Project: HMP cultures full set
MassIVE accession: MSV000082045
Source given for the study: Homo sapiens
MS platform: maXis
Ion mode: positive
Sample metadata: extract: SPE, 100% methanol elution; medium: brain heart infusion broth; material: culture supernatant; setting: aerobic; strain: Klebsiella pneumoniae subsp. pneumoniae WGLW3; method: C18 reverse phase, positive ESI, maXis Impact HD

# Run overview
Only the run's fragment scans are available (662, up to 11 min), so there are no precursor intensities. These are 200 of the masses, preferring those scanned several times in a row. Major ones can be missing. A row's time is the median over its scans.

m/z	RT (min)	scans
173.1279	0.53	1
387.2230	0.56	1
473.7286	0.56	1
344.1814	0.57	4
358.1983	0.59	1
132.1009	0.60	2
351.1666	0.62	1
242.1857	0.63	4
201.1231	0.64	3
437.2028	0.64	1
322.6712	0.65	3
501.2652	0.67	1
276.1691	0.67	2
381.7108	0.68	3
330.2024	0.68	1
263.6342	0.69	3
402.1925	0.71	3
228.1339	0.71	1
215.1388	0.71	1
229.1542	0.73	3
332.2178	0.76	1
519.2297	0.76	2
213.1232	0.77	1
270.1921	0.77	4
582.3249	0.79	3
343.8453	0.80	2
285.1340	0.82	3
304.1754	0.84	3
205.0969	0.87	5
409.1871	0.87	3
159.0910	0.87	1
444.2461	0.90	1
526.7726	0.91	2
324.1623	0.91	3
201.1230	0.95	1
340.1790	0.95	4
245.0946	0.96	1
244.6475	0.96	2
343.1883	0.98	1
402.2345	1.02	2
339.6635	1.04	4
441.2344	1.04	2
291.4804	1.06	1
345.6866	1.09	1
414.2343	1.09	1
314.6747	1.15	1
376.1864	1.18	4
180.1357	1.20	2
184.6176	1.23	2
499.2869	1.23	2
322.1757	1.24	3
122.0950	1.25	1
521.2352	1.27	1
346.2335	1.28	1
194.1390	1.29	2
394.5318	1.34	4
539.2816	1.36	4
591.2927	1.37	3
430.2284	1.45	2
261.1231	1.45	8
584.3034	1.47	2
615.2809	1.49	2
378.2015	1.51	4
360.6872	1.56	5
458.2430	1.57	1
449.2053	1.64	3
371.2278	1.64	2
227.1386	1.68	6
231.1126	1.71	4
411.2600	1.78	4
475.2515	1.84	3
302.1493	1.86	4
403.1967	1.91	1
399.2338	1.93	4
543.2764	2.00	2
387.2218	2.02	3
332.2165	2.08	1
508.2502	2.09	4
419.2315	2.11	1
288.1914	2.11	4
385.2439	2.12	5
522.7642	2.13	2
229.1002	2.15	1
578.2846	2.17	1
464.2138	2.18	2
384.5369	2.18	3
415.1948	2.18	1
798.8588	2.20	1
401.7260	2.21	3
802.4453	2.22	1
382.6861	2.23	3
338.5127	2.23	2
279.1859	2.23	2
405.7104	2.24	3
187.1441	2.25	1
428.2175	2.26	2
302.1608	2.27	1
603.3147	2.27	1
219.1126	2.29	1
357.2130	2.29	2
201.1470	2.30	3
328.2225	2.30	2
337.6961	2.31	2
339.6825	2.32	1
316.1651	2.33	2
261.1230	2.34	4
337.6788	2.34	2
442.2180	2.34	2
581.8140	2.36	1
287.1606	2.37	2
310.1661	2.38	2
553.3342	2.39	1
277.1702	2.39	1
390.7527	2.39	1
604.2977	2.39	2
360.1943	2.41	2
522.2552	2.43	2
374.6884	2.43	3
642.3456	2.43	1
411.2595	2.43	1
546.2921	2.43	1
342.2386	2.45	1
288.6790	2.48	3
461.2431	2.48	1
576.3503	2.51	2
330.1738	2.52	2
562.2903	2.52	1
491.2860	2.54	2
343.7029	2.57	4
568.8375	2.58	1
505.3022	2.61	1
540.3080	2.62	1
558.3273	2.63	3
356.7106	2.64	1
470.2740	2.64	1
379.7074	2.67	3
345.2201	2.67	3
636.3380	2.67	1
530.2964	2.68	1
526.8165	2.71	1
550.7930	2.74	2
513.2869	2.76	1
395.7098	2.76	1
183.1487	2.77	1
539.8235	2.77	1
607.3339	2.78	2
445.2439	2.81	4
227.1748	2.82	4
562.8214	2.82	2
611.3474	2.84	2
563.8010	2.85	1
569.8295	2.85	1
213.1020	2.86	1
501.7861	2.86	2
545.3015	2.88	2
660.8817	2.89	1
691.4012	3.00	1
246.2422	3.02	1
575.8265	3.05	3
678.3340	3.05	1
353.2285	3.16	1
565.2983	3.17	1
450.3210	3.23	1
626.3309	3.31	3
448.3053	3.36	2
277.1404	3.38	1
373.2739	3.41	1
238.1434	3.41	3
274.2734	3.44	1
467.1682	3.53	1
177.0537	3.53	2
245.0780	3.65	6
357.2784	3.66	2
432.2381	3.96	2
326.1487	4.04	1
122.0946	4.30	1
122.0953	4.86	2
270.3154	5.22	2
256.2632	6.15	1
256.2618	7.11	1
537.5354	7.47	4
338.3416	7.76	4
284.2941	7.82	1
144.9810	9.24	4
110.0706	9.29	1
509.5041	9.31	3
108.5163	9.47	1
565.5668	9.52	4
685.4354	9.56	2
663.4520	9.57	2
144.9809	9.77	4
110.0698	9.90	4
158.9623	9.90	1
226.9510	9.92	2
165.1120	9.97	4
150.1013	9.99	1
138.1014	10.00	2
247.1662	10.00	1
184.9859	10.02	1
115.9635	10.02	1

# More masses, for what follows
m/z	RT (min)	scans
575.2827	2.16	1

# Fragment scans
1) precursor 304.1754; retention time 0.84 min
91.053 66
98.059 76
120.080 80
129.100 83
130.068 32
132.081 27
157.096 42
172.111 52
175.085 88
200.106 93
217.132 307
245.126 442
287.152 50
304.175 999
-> [M+H]+ of C15H21N5O2; probably N=C(N)NCCCC1NC(=O)C(Cc2ccccc2)NC1=O or a near isomer. Estimated probability 0.76. Likely class: Carboxylic acids and derivatives.
Peaks:
91.053 C7H7+
98.059 C5H8NO+
120.080 C8H10N+ loss of C7H12N4O2
132.081 C9H10N+ loss of C6H12N4O2
157.096 C7H13N2O2+ loss of C8H9N3
172.111 C12H14N+ loss of C3H8N4O2
175.085 C10H11N2O+ loss of C5H11N3O
200.106 C13H14NO+ loss of C2H8N4O
217.132 C13H17N2O+ loss of C2H5N3O
304.175 precursor

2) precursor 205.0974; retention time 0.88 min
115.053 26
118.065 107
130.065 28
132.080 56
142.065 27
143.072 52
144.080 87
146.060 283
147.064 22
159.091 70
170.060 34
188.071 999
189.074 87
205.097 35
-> [M+H]+ of Tryptophan (C11H12N2O2); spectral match. NC(Cc1c[nH]c2ccccc12)C(=O)O The isomer O=C(O)CNCc1c[nH]c2ccccc12 fits about as well. Compound class: Organoheterocyclic compounds / Indoles and derivatives.
Peaks:
115.053 C9H7+ loss of C2H6N2O2
118.065 C8H8N+ loss of C3H5NO2
130.065 C9H8N+ loss of C2H5NO2
132.080 C9H10N+ loss of C2H3NO2
142.065 C10H8N+ loss of CH5NO2
144.080 C10H10N+ loss of CH3NO2
146.060 C9H8NO+ loss of C2H5NO
159.091 C10H11N2+ loss of CH2O2
170.060 C11H8NO+ loss of H2O + NH3
188.071 C11H10NO2+ loss of NH3
205.097 precursor

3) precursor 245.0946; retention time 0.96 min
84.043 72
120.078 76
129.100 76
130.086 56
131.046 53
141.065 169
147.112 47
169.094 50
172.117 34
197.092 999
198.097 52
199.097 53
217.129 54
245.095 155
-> [M+H]+ of C10H16N2O3S; a weak lead is CSCCC1NC(=O)C2CC(O)CN2C1=O or something close to it. Estimated probability 0.58. Likely class: Carboxylic acids and derivatives.
Peaks:
84.043 C4H6NO+ loss of C6H11NO2S
130.086 C6H12NO2+ loss of C4H5NOS
131.046 C4H7N2O3+ loss of C6H10S
141.065 C6H9N2O2+ loss of C4H8OS
147.112 C6H15N2O2+ loss of C4H2OS
197.092 C9H13N2O3+ loss of CH4S
245.095 precursor

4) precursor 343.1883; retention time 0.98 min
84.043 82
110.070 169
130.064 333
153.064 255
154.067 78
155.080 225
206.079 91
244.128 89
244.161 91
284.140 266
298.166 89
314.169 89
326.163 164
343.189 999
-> [M+H]+ of C17H22N6O2; a weak lead is NC(N)=NCCCC1NC(=O)C(Cc2c[nH]c3ccccc23)NC1=O or something close to it. Estimated probability 0.57. Likely class: Indoles and derivatives. This scan alone may not settle the call.
Peaks:
84.043 C4H6NO+
110.070 C5H8N3+
130.064 C9H8N+
153.064 C5H7N5O+•
155.080 C7H11N2O2+ loss of C10H12N4
206.079 C9H10N4O2+•
284.140 C16H18N3O2+ loss of CH5N3
298.166 C16H20N5O+ loss of CH3NO
343.189 precursor

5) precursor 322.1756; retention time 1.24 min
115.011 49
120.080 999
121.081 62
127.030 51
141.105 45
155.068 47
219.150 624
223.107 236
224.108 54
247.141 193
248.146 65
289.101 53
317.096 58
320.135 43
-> [M+H]+ of C16H23N3O4; probably Val-Phe-Gly, CC(C)C(N)C(=O)NC(Cc1ccccc1)C(=O)NCC(=O)O or a near isomer. Estimated probability 0.75. Likely class: Polypeptides.
Peaks:
120.080 C8H10N+
219.150 C13H19N2O+ loss of C3H5NO3
223.107 C11H15N2O3+ loss of C5H9NO
247.141 C14H19N2O2+ loss of C2H5NO2

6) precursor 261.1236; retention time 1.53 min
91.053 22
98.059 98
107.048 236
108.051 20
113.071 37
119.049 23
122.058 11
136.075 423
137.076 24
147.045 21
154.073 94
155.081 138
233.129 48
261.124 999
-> Tentative: cyclo(tyrosyl-prolyl) (C14H16N2O3, [M+H]+), O=C1C(Cc2ccc(O)cc2)N=C(O)C2CCCN12, or a close isomer. Belongs to Organic acids and derivatives / Carboxylic acids and derivatives.
Peaks:
91.053 C7H7+ loss of C7H10N2O3
98.059 C5H8NO+ loss of C9H9NO2
107.048 C7H7O+ loss of C7H10N2O2
113.071 C5H9N2O+ loss of C9H8O2
119.049 C8H7O+ loss of C6H10N2O2
136.075 C8H10NO+ loss of C6H7NO2
154.073 C7H10N2O2+•
155.081 C7H11N2O2+ loss of C7H6O
233.129 C13H17N2O2+ loss of CO
261.124 precursor

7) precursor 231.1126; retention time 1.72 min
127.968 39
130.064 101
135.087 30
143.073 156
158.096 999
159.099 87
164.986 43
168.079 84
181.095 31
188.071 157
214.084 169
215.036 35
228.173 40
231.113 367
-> Tentative: Tetrahydroharman-3-carboxylic acid (C13H14N2O2, [M+H]+), CC1NC(C(=O)O)Cc2c1[nH]c1ccccc21, or a close isomer. (Alkaloids and derivatives > Harmala alkaloids).
Peaks:
130.064 C9H8N+ loss of C4H7NO2
143.073 C10H9N+•
158.096 C11H12N+ loss of C2H3NO2
168.079 C12H10N+ loss of CH5NO2
188.071 C11H10NO2+ loss of C2H5N
214.084 C13H12NO2+ loss of NH3
231.113 precursor

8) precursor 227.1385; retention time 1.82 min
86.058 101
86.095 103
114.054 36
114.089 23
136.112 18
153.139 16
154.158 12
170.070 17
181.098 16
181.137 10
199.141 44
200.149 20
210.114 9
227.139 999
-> [M+H]+ of cyclo(L-Leu-L-4-Hyp) (C11H18N2O3); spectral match. CC(C)CC1NC(=O)C2CC(O)CN2C1=O Regioisomers cannot be ruled out by MS2. (Organic acids and derivatives / Carboxylic acids and derivatives).
Peaks:
86.095 C5H12N+ loss of C6H7NO3
114.054 C5H8NO2+ loss of C6H11NO
136.112 C9H14N+ loss of C2H5NO3
153.139 C9H17N2+ loss of C2H2O3
227.139 precursor

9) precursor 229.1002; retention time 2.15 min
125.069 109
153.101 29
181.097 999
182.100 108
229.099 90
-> [M+H]+ of C10H16N2O2S; a weak lead is cyclo(methionylpropyl), CSCCC1NC(=O)C2CCCN2C1=O or something close to it. Estimated probability 0.60.
Peaks:
181.097 C9H13N2O2+ loss of CH4S
229.099 precursor

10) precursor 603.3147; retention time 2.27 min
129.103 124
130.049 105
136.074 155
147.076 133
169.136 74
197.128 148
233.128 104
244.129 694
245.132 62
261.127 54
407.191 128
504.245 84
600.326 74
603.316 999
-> [M+H]+ of C29H42N6O8; probably CC(C)C(N)C(=O)N1CCCC1C(=O)NC(Cc1ccc(O)cc1)C(=O)N1CCCC1C(=O)NC(CCC(N)=O)C(=O)O or a near isomer. Estimated probability 0.74. Likely class: Polypeptides.
Peaks:
129.103 C6H13N2O+
130.049 C5H8NO3+
147.076 C5H11N2O3+
197.128 C10H17N2O2+
233.128 C13H17N2O2+
244.129 C10H18N3O4+
261.127 C19H17O+
407.191 C19H27N4O6+ loss of C10H16N2O2
504.245 C24H34N5O7+ loss of C5H9NO
603.316 precursor

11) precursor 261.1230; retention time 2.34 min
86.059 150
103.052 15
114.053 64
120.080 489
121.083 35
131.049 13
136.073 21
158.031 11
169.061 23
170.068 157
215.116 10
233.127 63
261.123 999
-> Tentative: cyclo(Phe-4-Hyp) (C14H16N2O3, [M+H]+), O=C1NC(Cc2ccccc2)C(=O)N2CC(O)CC12, or a close isomer. Belongs to Organic acids and derivatives / Carboxylic acids and derivatives.
Peaks:
120.080 C8H10N+ loss of C6H7NO3
131.049 C9H7O+ loss of C5H10N2O2
170.068 C7H10N2O3+•
215.116 C13H15N2O+ loss of CH2O2
233.127 C13H17N2O2+ loss of CO
261.123 precursor

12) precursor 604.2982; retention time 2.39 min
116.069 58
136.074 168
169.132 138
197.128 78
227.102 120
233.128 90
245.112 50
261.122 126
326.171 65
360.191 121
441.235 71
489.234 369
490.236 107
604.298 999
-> [M+H]+ of C29H41N5O9; probably beta-casochemotide-1, CC(C)C(NC(=O)C1CCCN1C(=O)C(N)Cc1ccc(O)cc1)C(=O)NC(CCC(=O)O)C(=O)N1CCCC1C(=O)O or a near isomer. Estimated probability 0.77. Likely class: Polypeptides.
Peaks:
116.069 C5H10NO2+
169.132 C9H17N2O+
197.128 C10H17N2O2+
227.102 C10H15N2O4+
233.128 C13H17N2O2+
245.112 C10H17N2O5+
261.122 C14H17N2O3+
326.171 C15H24N3O5+
360.191 C19H26N3O4+
489.234 C24H33N4O7+ loss of C5H9NO2
604.298 precursor

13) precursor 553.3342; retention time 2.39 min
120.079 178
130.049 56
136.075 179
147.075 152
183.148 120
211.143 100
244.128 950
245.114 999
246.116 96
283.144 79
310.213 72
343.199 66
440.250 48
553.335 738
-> [M+H]+ of C26H44N6O7; a weak lead is CC(C)CC(N)C(=O)N1CCCC1C(=O)NC(C(=O)N1CCCC1C(=O)NC(CCC(N)=O)C(=O)O)C(C)C or something close to it. Estimated probability 0.58.
Peaks:
120.079 C8H10N+
130.049 C5H8NO3+
136.075 C8H10NO+
183.148 C10H19N2O+
211.143 C11H19N2O2+
244.128 C10H18N3O4+
283.144 C17H19N2O2+
310.213 C16H28N3O3+
343.199 C20H27N2O3+
440.250 C20H34N5O6+ loss of C6H11NO
553.335 precursor

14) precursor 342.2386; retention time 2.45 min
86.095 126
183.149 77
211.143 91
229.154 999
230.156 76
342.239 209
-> [M+H]+ of C17H31N3O4: diprotin A, CCC(C)C(N)C(=O)N1CCCC1C(=O)NC(C(=O)O)C(C)CC, or an isomer much like it. Estimated probability 0.99. Likely class: Carboxylic acids and derivatives.
Candidates for C17H31N3O4 [M+H]+, with the chance of each:
diprotin A, CCC(C)C(N)C(=O)N1CCCC1C(=O)NC(C(=O)O)C(C)CC 0.20
Leu-Pro-Ile, CCC(C)C(NC(=O)C1CCCN1C(=O)C(N)CC(C)C)C(=O)O 0.07
Ile-Pro-Leu, CCC(C)C(N)C(=O)N1CCCC1C(=O)NC(CC(C)C)C(=O)O 0.06
Leu-Pro-Leu, CC(C)CC(N)C(=O)N1CCCC1C(=O)NC(CC(C)C)C(=O)O 0.05
not listed 0.62
Peaks:
86.095 C5H12N+
183.149 C10H19N2O+ loss of C7H13NO3
211.143 C11H19N2O2+ loss of C6H13NO2
229.154 C11H21N2O3+ loss of C6H11NO
342.239 precursor

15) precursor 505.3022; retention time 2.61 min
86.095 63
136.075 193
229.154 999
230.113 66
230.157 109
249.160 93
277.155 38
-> [M+H]+ of C26H40N4O6; a weak lead is CCC(C)C(NC(=O)C1CCCN1C(=O)C(NC(=O)C(N)Cc1ccc(O)cc1)C(C)CC)C(=O)O or something close to it. Estimated probability 0.53. Likely class: Polypeptides.
Candidates for C26H40N4O6 [M+H]+, with the chance of each:
CCC(C)C(NC(=O)C1CCCN1C(=O)C(NC(=O)C(N)Cc1ccc(O)cc1)C(C)CC)C(=O)O 0.38
CCC(C)C(NC(=O)C1CCCN1C(=O)C(CC(C)C)NC(=O)C(N)Cc1ccc(O)cc1)C(=O)O (in silico) 0.03
CCC(C)C(NC(=O)C(N)Cc1ccc(O)cc1)C(=O)N1CCCC1C(=O)NC(CC(C)C)C(=O)O (in silico) 0.03
not listed 0.56
Peaks:
86.095 C5H12N+
136.075 C8H10NO+
229.154 C11H21N2O3+
230.113 C9H16N3O4+
249.160 C14H21N2O2+

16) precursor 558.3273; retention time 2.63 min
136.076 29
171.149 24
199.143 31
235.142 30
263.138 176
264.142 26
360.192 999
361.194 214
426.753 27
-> [M+H]+ of C29H43N5O6; probably CC(C)C(N)C(=O)NC(C(=O)N1CCCC1C(=O)N1CCCC1C(=O)NC(Cc1ccccc1)C(=O)O)C(C)C or a near isomer. Estimated probability 0.77. Likely class: Polypeptides.
Peaks:
263.138 C14H19N2O3+
360.192 C19H26N3O4+ loss of C10H18N2O2

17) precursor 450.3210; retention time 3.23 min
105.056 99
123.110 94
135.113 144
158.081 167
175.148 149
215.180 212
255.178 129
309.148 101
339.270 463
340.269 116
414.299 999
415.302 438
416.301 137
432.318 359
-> [M+H]+ of C26H43NO5; probably glycodeoxycholic acid, CC(CCC(=O)NCC(=O)O)C1CCC2C3CCC4CC(O)CCC4(C)C3CC(O)C12C or a near isomer. Estimated probability 0.90. Likely class: Steroids and steroid derivatives.
Candidates for C26H43NO5 [M+H]+, with the chance of each:
glycodeoxycholic acid, CC(CCC(=O)NCC(=O)O)C1CCC2C3CCC4CC(O)CCC4(C)C3CC(O)C12C 0.34
Glycohyodeoxycholic acid, CC(CCC(=O)NCC(=O)O)C1CCC2C3CC(O)C4CC(O)CCC4(C)C3CCC12C 0.10
not listed 0.56
Peaks:
158.081 C7H12NO3+
175.148 C13H19+
215.180 C16H23+
339.270 C24H35O+
414.299 C26H40NO3+ loss of 2 H2O

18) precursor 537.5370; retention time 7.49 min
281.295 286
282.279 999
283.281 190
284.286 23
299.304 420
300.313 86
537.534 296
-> [M+H]+ of C34H68N2O2; a weak lead is N-[2-(hexadecanoylamino)ethyl]hexadecanamide, CCCCCCCCCCCCCCCC(=O)NCCNC(=O)CCCCCCCCCCCCCCC or something close to it. Estimated probability 0.67. Likely class: Fatty Acyls.
Peaks:
281.295 C18H37N2+
282.279 C18H36NO+
299.304 C18H39N2O+
537.534 precursor

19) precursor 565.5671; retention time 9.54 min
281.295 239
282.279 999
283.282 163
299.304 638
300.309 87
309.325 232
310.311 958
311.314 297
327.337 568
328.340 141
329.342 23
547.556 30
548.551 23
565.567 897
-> [M+H]+ of C36H72N2O2; probably N-[2-(hexadecanoylamino)ethyl]octadecanamide, CCCCCCCCCCCCCCCCCC(=O)NCCNC(=O)CCCCCCCCCCCCCCC or a near isomer. Estimated probability 0.73. Likely class: Fatty Acyls.
Peaks:
281.295 C18H37N2+
282.279 C18H36NO+
299.304 C18H39N2O+
309.325 C20H41N2+
310.311 C20H40NO+
327.337 C20H43N2O+
565.567 precursor

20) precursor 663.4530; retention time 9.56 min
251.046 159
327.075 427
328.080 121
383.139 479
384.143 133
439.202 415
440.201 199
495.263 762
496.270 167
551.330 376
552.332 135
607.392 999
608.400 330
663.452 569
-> Formula C42H63O4P, ion [M+H]+. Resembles Tris(2,4-di-tert-butylphenyl)phosphate (CC(C)(C)c1cc(C(C)(C)C)ccc1OP(=O)(Oc1ccc(C(C)(C)C)cc1C(C)(C)C)Oc1ccc(C(C)(C)C)cc1C(C)(C)C) but not peak for peak; possibly an isomer. Class: Organic acids and derivatives / Organic phosphoric acids and derivatives.
Peaks:
327.075 C18H16O4P+
383.139 C22H24O4P+
439.202 C26H32O4P+
495.263 C30H40O4P+ loss of C12H24
496.270 C30H41O4P+•
551.330 C34H48O4P+ loss of C8H16
607.392 C38H56O4P+ loss of C4H8
608.400 C38H57O4P+•
663.452 precursor

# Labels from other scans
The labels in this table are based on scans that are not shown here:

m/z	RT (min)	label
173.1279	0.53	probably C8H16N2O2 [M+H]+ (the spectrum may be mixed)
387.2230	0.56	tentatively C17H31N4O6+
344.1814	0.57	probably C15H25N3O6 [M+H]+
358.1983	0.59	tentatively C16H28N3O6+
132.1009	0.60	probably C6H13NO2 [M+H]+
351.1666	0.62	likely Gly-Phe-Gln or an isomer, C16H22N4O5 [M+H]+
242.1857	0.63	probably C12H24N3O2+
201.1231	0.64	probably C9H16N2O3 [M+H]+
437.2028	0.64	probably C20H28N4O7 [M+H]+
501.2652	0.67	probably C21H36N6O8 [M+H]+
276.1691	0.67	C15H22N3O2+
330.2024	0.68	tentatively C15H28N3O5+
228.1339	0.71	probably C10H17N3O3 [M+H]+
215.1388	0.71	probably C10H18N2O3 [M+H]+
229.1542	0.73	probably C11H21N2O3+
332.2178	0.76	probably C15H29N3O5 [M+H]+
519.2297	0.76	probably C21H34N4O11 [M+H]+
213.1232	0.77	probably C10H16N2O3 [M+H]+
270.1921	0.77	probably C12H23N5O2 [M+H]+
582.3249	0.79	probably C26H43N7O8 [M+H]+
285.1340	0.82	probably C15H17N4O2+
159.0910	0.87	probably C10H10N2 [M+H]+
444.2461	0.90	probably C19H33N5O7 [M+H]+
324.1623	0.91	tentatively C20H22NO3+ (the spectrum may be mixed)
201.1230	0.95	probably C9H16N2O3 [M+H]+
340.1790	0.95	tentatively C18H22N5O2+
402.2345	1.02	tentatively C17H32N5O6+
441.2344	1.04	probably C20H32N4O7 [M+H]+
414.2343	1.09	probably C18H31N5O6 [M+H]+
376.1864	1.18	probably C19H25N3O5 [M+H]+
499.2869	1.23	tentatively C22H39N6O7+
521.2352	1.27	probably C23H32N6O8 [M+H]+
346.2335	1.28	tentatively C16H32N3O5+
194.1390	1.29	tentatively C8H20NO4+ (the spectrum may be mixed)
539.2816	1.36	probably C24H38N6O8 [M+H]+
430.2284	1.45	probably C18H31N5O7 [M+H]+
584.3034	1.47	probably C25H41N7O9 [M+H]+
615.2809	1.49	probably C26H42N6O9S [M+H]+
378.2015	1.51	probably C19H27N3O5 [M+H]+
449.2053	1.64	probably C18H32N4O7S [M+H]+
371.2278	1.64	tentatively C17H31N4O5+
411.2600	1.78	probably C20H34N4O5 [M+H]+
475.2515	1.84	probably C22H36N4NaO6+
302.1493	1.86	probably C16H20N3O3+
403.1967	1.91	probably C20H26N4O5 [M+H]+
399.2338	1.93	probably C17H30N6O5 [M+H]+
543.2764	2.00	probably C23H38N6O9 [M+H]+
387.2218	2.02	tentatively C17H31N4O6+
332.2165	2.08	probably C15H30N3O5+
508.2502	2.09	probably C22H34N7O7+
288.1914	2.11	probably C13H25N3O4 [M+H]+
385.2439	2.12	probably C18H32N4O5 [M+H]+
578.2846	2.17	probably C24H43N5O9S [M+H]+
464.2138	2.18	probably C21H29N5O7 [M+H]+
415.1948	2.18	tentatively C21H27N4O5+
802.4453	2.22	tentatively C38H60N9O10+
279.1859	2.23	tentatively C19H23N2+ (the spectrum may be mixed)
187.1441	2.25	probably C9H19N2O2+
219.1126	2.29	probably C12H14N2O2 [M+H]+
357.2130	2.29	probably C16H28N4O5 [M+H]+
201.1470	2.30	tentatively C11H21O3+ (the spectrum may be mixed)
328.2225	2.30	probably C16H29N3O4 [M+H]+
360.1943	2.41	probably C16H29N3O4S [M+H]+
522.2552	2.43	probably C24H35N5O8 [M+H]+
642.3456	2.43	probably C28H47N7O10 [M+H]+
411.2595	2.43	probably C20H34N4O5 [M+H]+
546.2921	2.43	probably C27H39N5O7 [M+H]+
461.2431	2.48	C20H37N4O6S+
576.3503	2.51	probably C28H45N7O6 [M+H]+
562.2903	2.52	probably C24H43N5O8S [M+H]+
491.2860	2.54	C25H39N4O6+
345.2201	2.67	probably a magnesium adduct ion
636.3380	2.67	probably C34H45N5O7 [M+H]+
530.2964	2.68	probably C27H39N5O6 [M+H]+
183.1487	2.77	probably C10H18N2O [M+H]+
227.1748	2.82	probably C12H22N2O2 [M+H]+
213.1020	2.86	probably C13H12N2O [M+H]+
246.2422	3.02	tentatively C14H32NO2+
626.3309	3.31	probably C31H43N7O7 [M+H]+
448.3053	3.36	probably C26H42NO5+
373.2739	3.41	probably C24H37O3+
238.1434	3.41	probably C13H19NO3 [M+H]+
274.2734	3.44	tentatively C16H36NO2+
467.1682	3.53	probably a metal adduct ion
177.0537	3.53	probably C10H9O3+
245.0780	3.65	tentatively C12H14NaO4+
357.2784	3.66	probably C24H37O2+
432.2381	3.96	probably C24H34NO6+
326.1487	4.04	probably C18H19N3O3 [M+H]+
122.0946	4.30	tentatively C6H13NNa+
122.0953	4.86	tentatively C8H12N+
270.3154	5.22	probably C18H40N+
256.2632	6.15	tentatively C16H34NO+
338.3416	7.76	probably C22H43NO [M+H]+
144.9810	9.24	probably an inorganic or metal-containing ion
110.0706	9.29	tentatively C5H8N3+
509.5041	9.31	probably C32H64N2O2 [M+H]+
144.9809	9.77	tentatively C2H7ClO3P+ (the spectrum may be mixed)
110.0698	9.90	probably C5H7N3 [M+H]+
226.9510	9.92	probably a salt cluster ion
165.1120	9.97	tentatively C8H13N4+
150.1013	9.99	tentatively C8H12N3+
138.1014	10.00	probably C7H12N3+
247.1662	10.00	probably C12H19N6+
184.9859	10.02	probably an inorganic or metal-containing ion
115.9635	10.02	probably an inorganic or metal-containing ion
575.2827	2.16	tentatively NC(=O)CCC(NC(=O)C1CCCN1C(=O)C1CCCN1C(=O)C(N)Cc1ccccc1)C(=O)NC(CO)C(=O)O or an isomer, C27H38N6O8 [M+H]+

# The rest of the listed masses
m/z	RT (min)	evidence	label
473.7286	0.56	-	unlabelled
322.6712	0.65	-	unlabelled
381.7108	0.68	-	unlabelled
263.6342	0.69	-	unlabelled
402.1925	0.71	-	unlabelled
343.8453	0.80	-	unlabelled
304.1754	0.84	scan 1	likely N=C(N)NCCCC1NC(=O)C(Cc2ccccc2)NC1=O or an isomer, C15H21N5O2 [M+H]+
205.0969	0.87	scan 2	putatively Tryptophan or an isomer, C11H12N2O2 [M+H]+
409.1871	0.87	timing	probably [2M+H]+ of the molecule that gives 205.0969 (putatively Tryptophan or an isomer)
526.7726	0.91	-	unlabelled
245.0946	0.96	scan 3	tentatively CSCCC1NC(=O)C2CC(O)CN2C1=O or an isomer, C10H16N2O3S [M+H]+
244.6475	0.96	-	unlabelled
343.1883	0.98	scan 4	tentatively NC(N)=NCCCC1NC(=O)C(Cc2c[nH]c3ccccc23)NC1=O or an isomer, C17H22N6O2 [M+H]+
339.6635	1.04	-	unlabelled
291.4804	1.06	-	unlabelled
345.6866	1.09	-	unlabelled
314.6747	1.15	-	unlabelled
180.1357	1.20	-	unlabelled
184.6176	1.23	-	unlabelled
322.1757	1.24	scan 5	likely Val-Phe-Gly or an isomer, C16H23N3O4 [M+H]+
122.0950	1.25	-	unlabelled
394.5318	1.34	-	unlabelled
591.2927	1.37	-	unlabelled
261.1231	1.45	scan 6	tentatively cyclo(tyrosyl-prolyl) or an isomer, C14H16N2O3 [M+H]+
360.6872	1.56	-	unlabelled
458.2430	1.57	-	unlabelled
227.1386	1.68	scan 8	putatively cyclo(L-Leu-L-4-Hyp) or an isomer, C11H18N2O3 [M+H]+
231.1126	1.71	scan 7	tentatively Tetrahydroharman-3-carboxylic acid or an isomer, C13H14N2O2 [M+H]+
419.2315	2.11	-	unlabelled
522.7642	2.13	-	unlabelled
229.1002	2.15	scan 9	tentatively cyclo(methionylpropyl) or an isomer, C10H16N2O2S [M+H]+
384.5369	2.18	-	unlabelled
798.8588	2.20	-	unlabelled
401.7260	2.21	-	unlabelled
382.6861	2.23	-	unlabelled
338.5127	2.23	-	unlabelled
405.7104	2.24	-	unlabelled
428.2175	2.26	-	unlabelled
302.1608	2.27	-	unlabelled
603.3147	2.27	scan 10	likely CC(C)C(N)C(=O)N1CCCC1C(=O)NC(Cc1ccc(O)cc1)C(=O)N1CCCC1C(=O)NC(CCC(N)=O)C(=O)O or an isomer, C29H42N6O8 [M+H]+
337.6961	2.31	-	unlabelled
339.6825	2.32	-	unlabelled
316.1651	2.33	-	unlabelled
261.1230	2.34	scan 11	tentatively cyclo(Phe-4-Hyp) or an isomer, C14H16N2O3 [M+H]+
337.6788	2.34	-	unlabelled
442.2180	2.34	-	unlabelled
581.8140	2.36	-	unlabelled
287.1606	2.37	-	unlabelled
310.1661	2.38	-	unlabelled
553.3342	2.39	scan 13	tentatively CC(C)CC(N)C(=O)N1CCCC1C(=O)NC(C(=O)N1CCCC1C(=O)NC(CCC(N)=O)C(=O)O)C(C)C or an isomer, C26H44N6O7 [M+H]+
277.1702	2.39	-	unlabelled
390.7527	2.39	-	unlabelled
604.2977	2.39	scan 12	likely beta-casochemotide-1 or an isomer, C29H41N5O9 [M+H]+
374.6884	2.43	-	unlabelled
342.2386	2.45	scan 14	diprotin A or an isomer, C17H31N3O4 [M+H]+
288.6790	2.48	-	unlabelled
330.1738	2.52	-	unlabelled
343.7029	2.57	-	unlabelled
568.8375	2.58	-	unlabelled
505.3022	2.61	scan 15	tentatively CCC(C)C(NC(=O)C1CCCN1C(=O)C(NC(=O)C(N)Cc1ccc(O)cc1)C(C)CC)C(=O)O or an isomer, C26H40N4O6 [M+H]+
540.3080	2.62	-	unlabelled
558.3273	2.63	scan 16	likely CC(C)C(N)C(=O)NC(C(=O)N1CCCC1C(=O)N1CCCC1C(=O)NC(Cc1ccccc1)C(=O)O)C(C)C or an isomer, C29H43N5O6 [M+H]+
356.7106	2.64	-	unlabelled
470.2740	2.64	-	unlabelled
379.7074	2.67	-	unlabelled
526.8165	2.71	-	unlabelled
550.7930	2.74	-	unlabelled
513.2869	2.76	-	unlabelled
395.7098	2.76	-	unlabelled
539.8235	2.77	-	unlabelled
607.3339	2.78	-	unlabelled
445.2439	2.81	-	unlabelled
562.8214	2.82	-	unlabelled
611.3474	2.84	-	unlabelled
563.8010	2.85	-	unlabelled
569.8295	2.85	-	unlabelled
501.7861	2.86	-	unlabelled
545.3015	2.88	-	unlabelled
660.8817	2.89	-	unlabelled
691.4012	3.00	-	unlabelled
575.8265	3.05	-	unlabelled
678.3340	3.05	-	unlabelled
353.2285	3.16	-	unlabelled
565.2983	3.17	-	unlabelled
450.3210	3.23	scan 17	likely glycodeoxycholic acid or an isomer, C26H43NO5 [M+H]+
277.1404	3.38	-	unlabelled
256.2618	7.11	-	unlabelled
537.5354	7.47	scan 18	tentatively N-[2-(hexadecanoylamino)ethyl]hexadecanamide or an isomer, C34H68N2O2 [M+H]+, usually a lab contaminant
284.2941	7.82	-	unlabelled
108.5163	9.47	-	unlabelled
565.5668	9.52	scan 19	likely N-[2-(hexadecanoylamino)ethyl]octadecanamide or an isomer, C36H72N2O2 [M+H]+, usually a lab contaminant
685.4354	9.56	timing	probably [M+Na]+ of the molecule that gives 663.4520 (tentatively Tris(2,4-di-tert-butylphenyl)phosphate or an isomer), usually a lab contaminant
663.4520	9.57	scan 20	tentatively Tris(2,4-di-tert-butylphenyl)phosphate or an isomer, C42H63O4P [M+H]+, usually a lab contaminant
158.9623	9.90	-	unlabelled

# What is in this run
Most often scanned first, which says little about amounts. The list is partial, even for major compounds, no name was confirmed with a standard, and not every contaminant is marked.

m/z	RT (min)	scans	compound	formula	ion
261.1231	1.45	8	tentatively cyclo(tyrosyl-prolyl) or an isomer	C14H16N2O3	[M+H]+
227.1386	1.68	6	putatively cyclo(L-Leu-L-4-Hyp) or an isomer	C11H18N2O3	[M+H]+
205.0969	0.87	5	putatively Tryptophan or an isomer	C11H12N2O2	[M+H]+
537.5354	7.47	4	tentatively N-[2-(hexadecanoylamino)ethyl]hexadecanamide or an isomer, usually a lab contaminant	C34H68N2O2	[M+H]+
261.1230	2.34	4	tentatively cyclo(Phe-4-Hyp) or an isomer	C14H16N2O3	[M+H]+
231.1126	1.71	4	tentatively Tetrahydroharman-3-carboxylic acid or an isomer	C13H14N2O2	[M+H]+
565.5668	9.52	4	likely N-[2-(hexadecanoylamino)ethyl]octadecanamide or an isomer, usually a lab contaminant	C36H72N2O2	[M+H]+
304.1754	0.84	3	likely N=C(N)NCCCC1NC(=O)C(Cc2ccccc2)NC1=O or an isomer	C15H21N5O2	[M+H]+
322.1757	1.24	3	likely Val-Phe-Gly or an isomer	C16H23N3O4	[M+H]+
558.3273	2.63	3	likely CC(C)C(N)C(=O)NC(C(=O)N1CCCC1C(=O)N1CCCC1C(=O)NC(Cc1ccccc1)C(=O)O)C(C)C or an isomer	C29H43N5O6	[M+H]+
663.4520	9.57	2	tentatively Tris(2,4-di-tert-butylphenyl)phosphate or an isomer, usually a lab contaminant	C42H63O4P	[M+H]+
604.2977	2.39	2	likely beta-casochemotide-1 or an isomer	C29H41N5O9	[M+H]+
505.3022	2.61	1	tentatively CCC(C)C(NC(=O)C1CCCN1C(=O)C(NC(=O)C(N)Cc1ccc(O)cc1)C(C)CC)C(=O)O or an isomer	C26H40N4O6	[M+H]+
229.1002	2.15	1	tentatively cyclo(methionylpropyl) or an isomer	C10H16N2O2S	[M+H]+
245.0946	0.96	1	tentatively CSCCC1NC(=O)C2CC(O)CN2C1=O or an isomer	C10H16N2O3S	[M+H]+
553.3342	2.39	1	tentatively CC(C)CC(N)C(=O)N1CCCC1C(=O)NC(C(=O)N1CCCC1C(=O)NC(CCC(N)=O)C(=O)O)C(C)C or an isomer	C26H44N6O7	[M+H]+
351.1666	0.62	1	likely Gly-Phe-Gln or an isomer	C16H22N4O5	[M+H]+
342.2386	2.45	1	diprotin A or an isomer	C17H31N3O4	[M+H]+
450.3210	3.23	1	likely glycodeoxycholic acid or an isomer	C26H43NO5	[M+H]+
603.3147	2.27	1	likely CC(C)C(N)C(=O)N1CCCC1C(=O)NC(Cc1ccc(O)cc1)C(=O)N1CCCC1C(=O)NC(CCC(N)=O)C(=O)O or an isomer	C29H42N6O8	[M+H]+
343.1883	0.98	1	tentatively NC(N)=NCCCC1NC(=O)C(Cc2c[nH]c3ccccc23)NC1=O or an isomer	C17H22N6O2	[M+H]+
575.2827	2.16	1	tentatively NC(=O)CCC(NC(=O)C1CCCN1C(=O)C1CCCN1C(=O)C(N)Cc1ccccc1)C(=O)NC(CO)C(=O)O or an isomer	C27H38N6O8	[M+H]+